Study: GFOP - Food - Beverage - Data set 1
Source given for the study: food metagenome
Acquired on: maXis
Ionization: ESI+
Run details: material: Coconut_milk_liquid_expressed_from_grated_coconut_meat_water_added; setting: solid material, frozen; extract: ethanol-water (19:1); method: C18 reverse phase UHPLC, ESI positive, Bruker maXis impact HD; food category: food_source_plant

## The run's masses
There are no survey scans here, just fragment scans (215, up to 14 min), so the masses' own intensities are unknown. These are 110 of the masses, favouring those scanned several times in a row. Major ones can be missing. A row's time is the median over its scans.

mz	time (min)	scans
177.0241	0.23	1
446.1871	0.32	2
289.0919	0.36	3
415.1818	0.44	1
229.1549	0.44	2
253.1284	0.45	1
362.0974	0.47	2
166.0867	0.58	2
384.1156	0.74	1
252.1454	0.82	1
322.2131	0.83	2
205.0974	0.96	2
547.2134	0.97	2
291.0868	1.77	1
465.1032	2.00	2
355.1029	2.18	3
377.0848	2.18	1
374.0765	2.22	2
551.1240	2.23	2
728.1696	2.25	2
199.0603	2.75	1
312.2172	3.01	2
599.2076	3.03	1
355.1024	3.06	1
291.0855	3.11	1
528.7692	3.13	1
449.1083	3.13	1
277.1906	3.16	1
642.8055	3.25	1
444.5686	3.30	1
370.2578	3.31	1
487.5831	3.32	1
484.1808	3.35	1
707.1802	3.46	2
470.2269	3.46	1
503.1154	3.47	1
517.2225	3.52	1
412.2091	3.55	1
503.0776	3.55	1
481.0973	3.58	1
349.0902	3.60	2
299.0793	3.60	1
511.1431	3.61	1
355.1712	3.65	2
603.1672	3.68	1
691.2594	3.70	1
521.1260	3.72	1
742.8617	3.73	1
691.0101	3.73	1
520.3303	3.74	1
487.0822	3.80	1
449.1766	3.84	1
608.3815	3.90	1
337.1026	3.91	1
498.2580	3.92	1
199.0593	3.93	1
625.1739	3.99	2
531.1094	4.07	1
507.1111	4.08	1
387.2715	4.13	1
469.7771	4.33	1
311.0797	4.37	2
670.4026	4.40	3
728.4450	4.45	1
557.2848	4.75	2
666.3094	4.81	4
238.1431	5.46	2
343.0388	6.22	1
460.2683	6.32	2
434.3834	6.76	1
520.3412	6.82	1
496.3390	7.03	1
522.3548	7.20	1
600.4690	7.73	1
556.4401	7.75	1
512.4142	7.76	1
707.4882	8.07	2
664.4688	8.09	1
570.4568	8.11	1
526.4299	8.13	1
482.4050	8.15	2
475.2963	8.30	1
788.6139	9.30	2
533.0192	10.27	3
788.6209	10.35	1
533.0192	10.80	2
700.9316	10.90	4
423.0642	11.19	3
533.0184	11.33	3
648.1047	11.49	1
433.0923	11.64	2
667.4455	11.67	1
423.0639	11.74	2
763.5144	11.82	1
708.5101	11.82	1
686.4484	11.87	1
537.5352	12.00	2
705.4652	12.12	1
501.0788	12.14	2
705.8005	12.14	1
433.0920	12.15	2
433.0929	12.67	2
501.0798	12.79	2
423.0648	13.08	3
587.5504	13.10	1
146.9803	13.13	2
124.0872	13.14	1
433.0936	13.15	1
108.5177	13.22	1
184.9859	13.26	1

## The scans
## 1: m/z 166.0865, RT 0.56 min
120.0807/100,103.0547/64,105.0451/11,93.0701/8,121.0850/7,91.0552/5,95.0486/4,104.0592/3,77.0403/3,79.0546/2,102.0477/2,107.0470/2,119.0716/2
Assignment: Phenylalanine, C9H11NO2, [M+H]+, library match (level 2). SMILES NC(Cc1ccccc1)C(=O)O Isomers are not excluded. Compound class: Organic acids and derivatives > Carboxylic acids and derivatives.
Fragment ions: 79.0546 C6H7+ from *c1ccccc1; 91.0552 C7H7+ benzyl/tropylium; 93.0701 C7H9+ from *Cc1ccccc1; 95.0486 C6H7O+ loss of C3H5NO; 103.0547 C8H7+ loss of CH5NO2; 120.0807 C8H10N+ phenylalanine immonium

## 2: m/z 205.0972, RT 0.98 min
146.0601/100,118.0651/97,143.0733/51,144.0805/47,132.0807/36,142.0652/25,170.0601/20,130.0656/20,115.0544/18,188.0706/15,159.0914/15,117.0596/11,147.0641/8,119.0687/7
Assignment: Level 2: Tryptophan | C11H12N2O2 | [M+H]+ | NC(Cc1c[nH]c2ccccc12)C(=O)O. Compound class: Organoheterocyclic compounds / Indoles and derivatives.
Fragment ions: 115.0544 C9H7+ loss of C2H6N2O2; 118.0651 C8H8N+ from *c1c[nH]c2ccccc12; 130.0656 C9H8N+ indolylmethyl (quinolinium); 132.0807 C9H10N+ from *Cc1c[nH]c2ccccc12; 142.0652 C10H8N+ loss of CH5NO2; 144.0805 C10H10N+ loss of CH3NO2; 146.0601 C9H8NO+ loss of C2H5NO; 159.0914 C10H11N2+ tryptophan immonium; 170.0601 C11H8NO+ loss of H2O + NH3; 188.0706 C11H10NO2+ loss of NH3

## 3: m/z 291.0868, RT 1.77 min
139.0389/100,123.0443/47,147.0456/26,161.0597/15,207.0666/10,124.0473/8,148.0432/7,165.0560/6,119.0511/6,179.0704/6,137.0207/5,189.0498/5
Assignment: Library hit: epicatechin; C15H14O6; [M+H]+; C1c2c(O)cc(O)cc2OC(c2ccc(O)c(O)c2)C1O. The isomer 3`,4,4`,5,7-Pentahydroxyflavan (Oc1cc(O)c2c(c1)OC(c1ccc(O)c(O)c1)CC2O) fits about as well. Belongs to Phenylpropanoids and polyketides / Flavonoids.
Fragment ions: 123.0443 C7H7O2+; 139.0389 C7H7O3+; 147.0456 C9H7O2+; 161.0597 C10H9O2+; 165.0560 C9H9O3+; 179.0704 C10H11O3+; 207.0666 C11H11O4+ loss of C4H4O2

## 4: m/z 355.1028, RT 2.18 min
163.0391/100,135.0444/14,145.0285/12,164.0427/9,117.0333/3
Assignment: Putatively Chlorogenic Acid (C16H18O9, [M+H]+): O=C(C=Cc1ccc(O)c(O)c1)OC1CC(O)(C(=O)O)CC(O)C1O Could also be Cryptochlorogenic acid (O=C(C=Cc1ccc(O)c(O)c1)OC1C(O)CC(O)(C(=O)O)CC1O). (Organooxygen compounds).
Fragment ions: 117.0333 C8H5O+; 135.0444 C8H7O2+; 145.0285 C9H5O2+; 163.0391 C9H7O3+

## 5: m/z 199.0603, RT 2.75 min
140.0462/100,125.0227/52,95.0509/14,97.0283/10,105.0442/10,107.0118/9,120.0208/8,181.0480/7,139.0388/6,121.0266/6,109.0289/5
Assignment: [M+H]+ of C9H10O5. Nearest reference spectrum Syringic acid, O(C)c1cc(C(=O)O)cc(OC)c1O; the fit is partial, so an isomer is as likely. Class: Benzene and substituted derivatives.
Fragment ions: 95.0509 C6H7O+; 97.0283 C5H5O2+; 121.0266 C7H5O2+ loss of C2H6O3; 125.0227 C6H5O3+ loss of C3H6O2; 181.0480 C9H9O4+ loss of H2O

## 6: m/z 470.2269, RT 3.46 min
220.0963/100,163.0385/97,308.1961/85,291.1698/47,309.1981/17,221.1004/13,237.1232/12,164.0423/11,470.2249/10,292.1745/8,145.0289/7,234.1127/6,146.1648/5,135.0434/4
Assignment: Tentatively NCCCN(CCCCNC(=O)C=Cc1ccc(O)c(O)c1)C(=O)C=Cc1ccc(O)c(O)c1 or a related isomer (C25H31N3O6, [M+H]+).
Fragment ions: 135.0434 C8H7O2+; 145.0289 C9H5O2+; 146.1648 C7H20N3+; 163.0385 C9H7O3+; 220.0963 C12H14NO3+; 234.1127 C13H16NO3+; 237.1232 C12H17N2O3+; 291.1698 C16H23N2O3+; 308.1961 C16H26N3O3+; 470.2249 C25H32N3O6+ (precursor)

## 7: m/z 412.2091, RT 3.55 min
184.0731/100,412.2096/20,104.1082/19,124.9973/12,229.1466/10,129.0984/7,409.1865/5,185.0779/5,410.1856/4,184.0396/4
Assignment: Tentatively the lipid LPC 9:1;O (C17H34NO8P, [M+H]+).
Fragment ions: 104.1082 C5H14NO+; 184.0396 C11H6NO2+; 184.0731 C5H15NO4P+; 412.2096 C17H35NO8P+ (precursor)

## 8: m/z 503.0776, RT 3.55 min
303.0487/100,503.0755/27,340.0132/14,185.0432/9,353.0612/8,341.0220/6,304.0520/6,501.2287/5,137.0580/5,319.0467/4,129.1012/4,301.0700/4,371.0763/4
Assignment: Tentatively Myricetin-3-O-galactoside, O=c1c(OC2OC(CO)C(O)C(O)C2O)c(-c2cc(O)c(O)c(O)c2)oc2cc(O)cc(O)c12 or a related isomer (C21H20O13, [M+Na]+). Class: Flavonoids. A better scan would help confirm this.
Fragment ions: 319.0467 C15H11O8+; 353.0612 C17H14NaO7+; 503.0755 C21H20NaO13+ (precursor)

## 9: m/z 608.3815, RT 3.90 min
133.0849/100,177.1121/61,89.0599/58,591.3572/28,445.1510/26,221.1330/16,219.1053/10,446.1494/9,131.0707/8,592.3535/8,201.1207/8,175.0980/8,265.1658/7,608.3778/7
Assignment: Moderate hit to HO-PEG13-OH, OCCOCCOCCOCCOCCOCCOCCOCCOCCOCCOCCOCCOCCO; C26H54O14 as [M+NH4]+. The formula is firmer than the structure.
Fragment ions: 89.0599 C4H9O2+; 133.0849 C6H13O3+; 177.1121 C8H17O4+; 221.1330 C17H17+; 265.1658 C12H25O6+; 592.3535 C25H54NO14+ loss of CH4

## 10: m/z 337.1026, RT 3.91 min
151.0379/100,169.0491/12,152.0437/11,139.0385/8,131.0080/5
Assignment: Tentatively p-Hydroxyphenethyl trans-ferulate, COc1cc(C=CC(=O)OCCc2ccc(O)cc2)ccc1O or a related isomer (C18H18O5, [M+Na]+). A better scan would help confirm this.
Chance of each structure for C18H18O5 [M+Na]+: p-Hydroxyphenethyl trans-ferulate, COc1cc(C=CC(=O)OCCc2ccc(O)cc2)ccc1O, p=0.10; none of these, p=0.90
Fragment ions: 139.0385 C7H7O3+; 169.0491 C8H9O4+

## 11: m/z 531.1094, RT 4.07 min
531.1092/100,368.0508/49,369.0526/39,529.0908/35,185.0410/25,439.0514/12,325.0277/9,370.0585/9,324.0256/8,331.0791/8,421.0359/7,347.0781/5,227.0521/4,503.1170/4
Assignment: Likely Syringetin-3-O-glucoside, COc1cc(-c2oc3cc(O)cc(O)c3c(=O)c2OC2OC(CO)C(O)C(O)C2O)cc(OC)c1O or a close isomer (C23H24O13, [M+Na]+). Class: Flavonoids.
Fragment ions: 185.0410 C6H10NaO5+; 227.0521 C8H12NaO6+; 503.1170 C22H24NaO12+ loss of CO; 531.1092 C23H24NaO13+ (precursor)

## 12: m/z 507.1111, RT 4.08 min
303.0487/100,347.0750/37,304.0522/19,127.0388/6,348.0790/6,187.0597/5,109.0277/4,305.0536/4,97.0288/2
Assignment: Level 3: C23H22O13 | [M+H]+ | Quercetin-3-O-glucosyl-6''-acetate or isomer | CC(=O)OCC1OC(Oc2c(-c3ccc(O)c(O)c3)oc3cc(O)cc(O)c3c2=O)C(O)C(O)C1O. Class: Flavonoids.
Fragment ions: 97.0288 C5H5O2+; 109.0277 C6H5O2+; 127.0388 C6H7O3+; 187.0597 C8H11O5+; 303.0487 C15H11O7+

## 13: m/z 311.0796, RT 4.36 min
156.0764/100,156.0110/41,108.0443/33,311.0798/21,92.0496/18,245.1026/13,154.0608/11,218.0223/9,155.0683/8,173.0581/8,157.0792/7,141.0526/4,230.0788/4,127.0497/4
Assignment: Likely Sulfadimethoxine, COc1cc(NS(=O)(=O)c2ccc(N)cc2)nc(OC)n1 (C12H14N4O4S, [M+H]+). Class: Benzene and substituted derivatives.
Chance of each structure for C12H14N4O4S [M+H]+: Sulfadimethoxine, COc1cc(NS(=O)(=O)c2ccc(N)cc2)nc(OC)n1, p=0.79; sulphamoprine, COc1cc(OC)nc(NS(=O)(=O)c2ccc(N)cc2)n1, p=0.09; Sulfadoxine, COc1ncnc(NS(=O)(=O)c2ccc(N)cc2)c1OC, p=0.05; none of these, p=0.07
Fragment ions: 92.0496 C6H6N+ from *c1ccc(N)cc1; 108.0443 C6H6NO+; 127.0497 C5H7N2O2+; 154.0608 C6H8N3O2+ from *Nc1cc(OC)nc(OC)n1; 156.0110 C6H6NO2S+ from *S(=O)(=O)c1ccc(N)cc1; 156.0764 C6H10N3O2+ from *Nc1cc(OC)nc(OC)n1; 218.0223 C6H8N3O4S+ from *S(=O)(=O)Nc1cc(OC)nc(OC)n1; 245.1026 C12H13N4O2+ loss of H2O2S; 311.0798 C12H15N4O4S+ (precursor)

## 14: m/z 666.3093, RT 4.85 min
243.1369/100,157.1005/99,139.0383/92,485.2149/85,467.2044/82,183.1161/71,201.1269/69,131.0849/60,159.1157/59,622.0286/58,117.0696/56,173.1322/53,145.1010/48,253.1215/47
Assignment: C33H47NO13, [M+H]+: Natamycin or an isomer (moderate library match). C1C(O)CC2(O)CC(O)C(C(=O)O)C(CC(OC3OC(C)C(O)C(N)C3O)C=CC=CC=CC=CCC(C)OC(=O)C=CC3OC13)O2. Compound class: Organooxygen compounds.
Fragment ions: 117.0696 C9H9+; 131.0849 C10H11+; 139.0383 C7H7O3+; 145.1010 C11H13+; 157.1005 C12H13+; 159.1157 C12H15+; 173.1322 C13H17+; 183.1161 C14H15+; 201.1269 C14H17O+; 243.1369 C16H19O2+; 253.1215 C17H17O2+; 485.2149 C27H33O8+

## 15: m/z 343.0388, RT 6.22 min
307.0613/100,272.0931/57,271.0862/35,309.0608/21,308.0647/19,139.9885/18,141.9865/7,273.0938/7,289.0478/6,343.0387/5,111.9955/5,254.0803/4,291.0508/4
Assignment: Boscalid, C18H12Cl2N2O, [M+H]+, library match (level 2). SMILES O=C(Nc1ccccc1-c1ccc(Cl)cc1)c1cccnc1Cl A positional isomer or stereoisomer could give the same spectrum. Compound class: Benzenoids / Benzene and substituted derivatives.
Fragment ions: 139.9885 C6H3ClNO+ from *C(=O)c1cccnc1Cl; 307.0613 C18H12ClN2O+ loss of HCl; 343.0387 C18H13Cl2N2O+ (precursor)

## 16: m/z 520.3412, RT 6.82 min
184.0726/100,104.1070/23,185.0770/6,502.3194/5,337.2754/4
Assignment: [M+H]+ of LPC 18:2, C26H50NO7P (rule-based lipid annotation).
Fragment ions: 104.1070 C5H14NO+; 184.0726 C5H15NO4P+; 337.2754 C21H37O3+

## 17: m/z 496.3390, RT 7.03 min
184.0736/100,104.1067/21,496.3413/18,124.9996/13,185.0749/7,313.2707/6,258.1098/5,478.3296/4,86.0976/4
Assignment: Level 3: LPC 16:0 | C24H50NO7P | [M+H]+. Branching and the place of the chain on the backbone are not determined.
Fragment ions: 86.0976 C5H12N+; 104.1067 C5H14NO+; 124.9996 C2H6O4P+; 313.2707 C19H37O3+; 478.3296 C24H49NO6P+ loss of H2O; 496.3413 C24H51NO7P+ (precursor)

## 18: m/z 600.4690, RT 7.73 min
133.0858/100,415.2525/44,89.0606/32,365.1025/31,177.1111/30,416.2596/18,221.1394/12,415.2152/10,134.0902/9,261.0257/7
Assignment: Likely Polidocanol, CCCCCCCCCCCCOCCOCCOCCOCCOCCOCCOCCOCCOCCO or a close isomer (C30H62O10, [M+NH4]+). Class: Organooxygen compounds.
Fragment ions: 89.0606 C4H9O2+; 133.0858 C6H13O3+; 177.1111 C8H17O4+; 221.1394 C10H21O5+; 415.2525 C18H39O10+

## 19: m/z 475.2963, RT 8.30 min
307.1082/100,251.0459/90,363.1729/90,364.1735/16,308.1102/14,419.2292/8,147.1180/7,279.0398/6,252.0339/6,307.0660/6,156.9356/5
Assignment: Tentatively bis(2,4-ditert-butylphenyl) hydrogen phosphate, CC(C)(C)c1ccc(OP(=O)(O)Oc2ccc(C(C)(C)C)cc2C(C)(C)C)c(C(C)(C)C)c1 (C28H43O4P, [M+H]+). Class: Organic phosphoric acids and derivatives.
Chance of each structure for C28H43O4P [M+H]+: bis(2,4-ditert-butylphenyl) hydrogen phosphate, CC(C)(C)c1ccc(OP(=O)(O)Oc2ccc(C(C)(C)C)cc2C(C)(C)C)c(C(C)(C)C)c1, p=0.58; none of these, p=0.42
Fragment ions: 147.1180 C11H15+; 251.0459 C12H12O4P+; 307.1082 C16H20O4P+; 363.1729 C20H28O4P+

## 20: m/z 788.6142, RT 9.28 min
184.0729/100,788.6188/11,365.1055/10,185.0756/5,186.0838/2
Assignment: Level 3: PC 36:1 | C44H86NO8P | [M+H]+.
Fragment ions: 184.0729 C5H15NO4P+; 788.6188 C44H87NO8P+ (precursor)

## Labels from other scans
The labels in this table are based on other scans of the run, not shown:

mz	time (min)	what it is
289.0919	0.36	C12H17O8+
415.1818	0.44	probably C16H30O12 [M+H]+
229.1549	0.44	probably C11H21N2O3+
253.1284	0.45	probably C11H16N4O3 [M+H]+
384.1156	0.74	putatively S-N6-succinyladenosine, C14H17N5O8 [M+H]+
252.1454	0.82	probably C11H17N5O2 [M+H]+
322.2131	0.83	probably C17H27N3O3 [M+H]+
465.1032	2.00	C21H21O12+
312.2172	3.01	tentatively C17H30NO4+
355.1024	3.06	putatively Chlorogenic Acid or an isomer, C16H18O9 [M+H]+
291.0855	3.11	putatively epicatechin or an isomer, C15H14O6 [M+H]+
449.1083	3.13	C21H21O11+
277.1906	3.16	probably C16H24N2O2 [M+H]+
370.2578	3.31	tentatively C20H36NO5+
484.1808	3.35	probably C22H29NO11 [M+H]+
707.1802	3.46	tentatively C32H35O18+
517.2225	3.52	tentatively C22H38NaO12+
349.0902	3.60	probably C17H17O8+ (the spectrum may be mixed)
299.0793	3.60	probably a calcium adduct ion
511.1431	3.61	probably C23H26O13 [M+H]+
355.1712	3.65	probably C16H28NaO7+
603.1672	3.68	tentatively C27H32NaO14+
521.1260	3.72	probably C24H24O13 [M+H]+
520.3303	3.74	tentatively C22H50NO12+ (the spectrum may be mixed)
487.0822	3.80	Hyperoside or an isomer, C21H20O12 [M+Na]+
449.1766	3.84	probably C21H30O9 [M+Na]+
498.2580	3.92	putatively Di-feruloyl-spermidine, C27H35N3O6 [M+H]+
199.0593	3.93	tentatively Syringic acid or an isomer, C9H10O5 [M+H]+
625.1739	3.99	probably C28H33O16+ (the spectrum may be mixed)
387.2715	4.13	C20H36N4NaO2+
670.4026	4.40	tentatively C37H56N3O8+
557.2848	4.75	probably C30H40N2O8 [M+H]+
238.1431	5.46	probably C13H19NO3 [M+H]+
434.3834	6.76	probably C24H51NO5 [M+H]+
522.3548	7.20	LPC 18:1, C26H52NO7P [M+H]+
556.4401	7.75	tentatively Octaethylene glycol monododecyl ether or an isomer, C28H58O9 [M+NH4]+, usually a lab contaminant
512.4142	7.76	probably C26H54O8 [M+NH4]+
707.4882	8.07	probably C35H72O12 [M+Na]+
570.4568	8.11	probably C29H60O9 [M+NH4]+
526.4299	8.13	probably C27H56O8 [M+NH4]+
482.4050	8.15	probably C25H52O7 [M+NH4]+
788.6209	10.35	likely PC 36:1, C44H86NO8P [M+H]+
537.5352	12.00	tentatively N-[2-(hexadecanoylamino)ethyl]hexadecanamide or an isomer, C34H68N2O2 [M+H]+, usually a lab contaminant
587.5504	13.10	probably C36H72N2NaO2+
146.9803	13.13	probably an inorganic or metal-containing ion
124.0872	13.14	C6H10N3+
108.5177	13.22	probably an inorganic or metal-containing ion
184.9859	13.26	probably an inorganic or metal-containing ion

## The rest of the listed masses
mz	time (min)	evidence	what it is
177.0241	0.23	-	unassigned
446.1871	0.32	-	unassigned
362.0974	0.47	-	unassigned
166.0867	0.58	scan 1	putatively Phenylalanine, C9H11NO2 [M+H]+
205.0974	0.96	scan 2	putatively Tryptophan, C11H12N2O2 [M+H]+
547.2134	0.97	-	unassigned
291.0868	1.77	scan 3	putatively epicatechin or an isomer, C15H14O6 [M+H]+
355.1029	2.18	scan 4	putatively Chlorogenic Acid or an isomer, C16H18O9 [M+H]+
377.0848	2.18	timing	probably [M+Na]+ of the molecule that gives 355.1029 (putatively Chlorogenic Acid or an isomer)
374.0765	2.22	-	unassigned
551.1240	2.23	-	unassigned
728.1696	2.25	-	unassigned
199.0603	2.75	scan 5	tentatively Syringic acid or an isomer, C9H10O5 [M+H]+
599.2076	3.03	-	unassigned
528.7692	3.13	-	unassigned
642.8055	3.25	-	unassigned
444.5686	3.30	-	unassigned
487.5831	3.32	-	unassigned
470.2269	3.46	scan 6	tentatively NCCCN(CCCCNC(=O)C=Cc1ccc(O)c(O)c1)C(=O)C=Cc1ccc(O)c(O)c1 or an isomer, C25H31N3O6 [M+H]+
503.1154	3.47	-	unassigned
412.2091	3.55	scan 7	tentatively LPC 9:1;O, C17H34NO8P [M+H]+
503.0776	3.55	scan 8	tentatively Myricetin-3-O-galactoside or an isomer, C21H20O13 [M+Na]+
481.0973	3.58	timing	probably [M+H]+ of the molecule that gives 503.0776 (tentatively Myricetin-3-O-galactoside or an isomer)
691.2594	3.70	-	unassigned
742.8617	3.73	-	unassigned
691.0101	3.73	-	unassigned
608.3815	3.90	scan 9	tentatively HO-PEG13-OH or an isomer, C26H54O14 [M+NH4]+, usually a lab contaminant
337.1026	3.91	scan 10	tentatively p-Hydroxyphenethyl trans-ferulate or an isomer, C18H18O5 [M+Na]+
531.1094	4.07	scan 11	likely Syringetin-3-O-glucoside or an isomer, C23H24O13 [M+Na]+
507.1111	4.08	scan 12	tentatively Quercetin-3-O-glucosyl-6''-acetate or an isomer, C23H22O13 [M+H]+
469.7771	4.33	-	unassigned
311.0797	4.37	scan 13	likely Sulfadimethoxine, C12H14N4O4S [M+H]+, often an added standard
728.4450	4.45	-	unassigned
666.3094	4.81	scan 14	tentatively Natamycin or an isomer, C33H47NO13 [M+H]+
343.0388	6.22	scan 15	putatively Boscalid, C18H12Cl2N2O [M+H]+
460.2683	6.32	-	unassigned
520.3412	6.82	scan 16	LPC 18:2, C26H50NO7P [M+H]+
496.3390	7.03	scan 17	LPC 16:0, C24H50NO7P [M+H]+
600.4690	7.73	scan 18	likely Polidocanol or an isomer, C30H62O10 [M+NH4]+, usually a lab contaminant
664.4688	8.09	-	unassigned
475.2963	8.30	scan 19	tentatively bis(2,4-ditert-butylphenyl) hydrogen phosphate, C28H43O4P [M+H]+, usually a lab contaminant
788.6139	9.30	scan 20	PC 36:1, C44H86NO8P [M+H]+
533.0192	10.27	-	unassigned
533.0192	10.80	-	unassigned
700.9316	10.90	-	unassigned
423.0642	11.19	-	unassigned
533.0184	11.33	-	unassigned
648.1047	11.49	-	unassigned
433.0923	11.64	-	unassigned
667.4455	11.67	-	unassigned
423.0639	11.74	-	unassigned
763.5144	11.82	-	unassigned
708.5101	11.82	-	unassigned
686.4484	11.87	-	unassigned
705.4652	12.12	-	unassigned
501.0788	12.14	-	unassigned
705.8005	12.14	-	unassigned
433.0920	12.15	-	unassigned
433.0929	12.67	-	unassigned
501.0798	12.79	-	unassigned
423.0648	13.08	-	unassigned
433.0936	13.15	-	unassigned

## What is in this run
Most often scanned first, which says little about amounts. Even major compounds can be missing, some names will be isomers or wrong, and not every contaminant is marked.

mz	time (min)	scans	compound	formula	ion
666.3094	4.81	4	tentatively Natamycin or an isomer	C33H47NO13	[M+H]+
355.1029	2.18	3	putatively Chlorogenic Acid or an isomer	C16H18O9	[M+H]+
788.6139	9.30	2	PC 36:1	C44H86NO8P	[M+H]+
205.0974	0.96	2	putatively Tryptophan	C11H12N2O2	[M+H]+
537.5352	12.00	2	tentatively N-[2-(hexadecanoylamino)ethyl]hexadecanamide or an isomer, usually a lab contaminant	C34H68N2O2	[M+H]+
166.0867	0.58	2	putatively Phenylalanine	C9H11NO2	[M+H]+
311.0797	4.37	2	likely Sulfadimethoxine, often an added standard	C12H14N4O4S	[M+H]+
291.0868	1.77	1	putatively epicatechin or an isomer	C15H14O6	[M+H]+
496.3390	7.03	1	LPC 16:0	C24H50NO7P	[M+H]+
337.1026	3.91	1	tentatively p-Hydroxyphenethyl trans-ferulate or an isomer	C18H18O5	[M+Na]+
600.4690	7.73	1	likely Polidocanol or an isomer, usually a lab contaminant	C30H62O10	[M+NH4]+
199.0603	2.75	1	tentatively Syringic acid or an isomer	C9H10O5	[M+H]+
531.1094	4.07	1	likely Syringetin-3-O-glucoside or an isomer	C23H24O13	[M+Na]+
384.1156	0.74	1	putatively S-N6-succinyladenosine	C14H17N5O8	[M+H]+
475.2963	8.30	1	tentatively bis(2,4-ditert-butylphenyl) hydrogen phosphate, usually a lab contaminant	C28H43O4P	[M+H]+
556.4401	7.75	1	tentatively Octaethylene glycol monododecyl ether or an isomer, usually a lab contaminant	C28H58O9	[M+NH4]+
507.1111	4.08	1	tentatively Quercetin-3-O-glucosyl-6''-acetate or an isomer	C23H22O13	[M+H]+
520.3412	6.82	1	LPC 18:2	C26H50NO7P	[M+H]+
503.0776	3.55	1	tentatively Myricetin-3-O-galactoside or an isomer	C21H20O13	[M+Na]+
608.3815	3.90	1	tentatively HO-PEG13-OH or an isomer, usually a lab contaminant	C26H54O14	[M+NH4]+
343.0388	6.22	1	putatively Boscalid	C18H12Cl2N2O	[M+H]+
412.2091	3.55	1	tentatively LPC 9:1;O	C17H34NO8P	[M+H]+
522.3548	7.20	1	LPC 18:1	C26H52NO7P	[M+H]+
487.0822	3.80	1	Hyperoside or an isomer	C21H20O12	[M+Na]+
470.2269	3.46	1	tentatively NCCCN(CCCCNC(=O)C=Cc1ccc(O)c(O)c1)C(=O)C=Cc1ccc(O)c(O)c1 or an isomer	C25H31N3O6	[M+H]+
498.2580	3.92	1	putatively Di-feruloyl-spermidine	C27H35N3O6	[M+H]+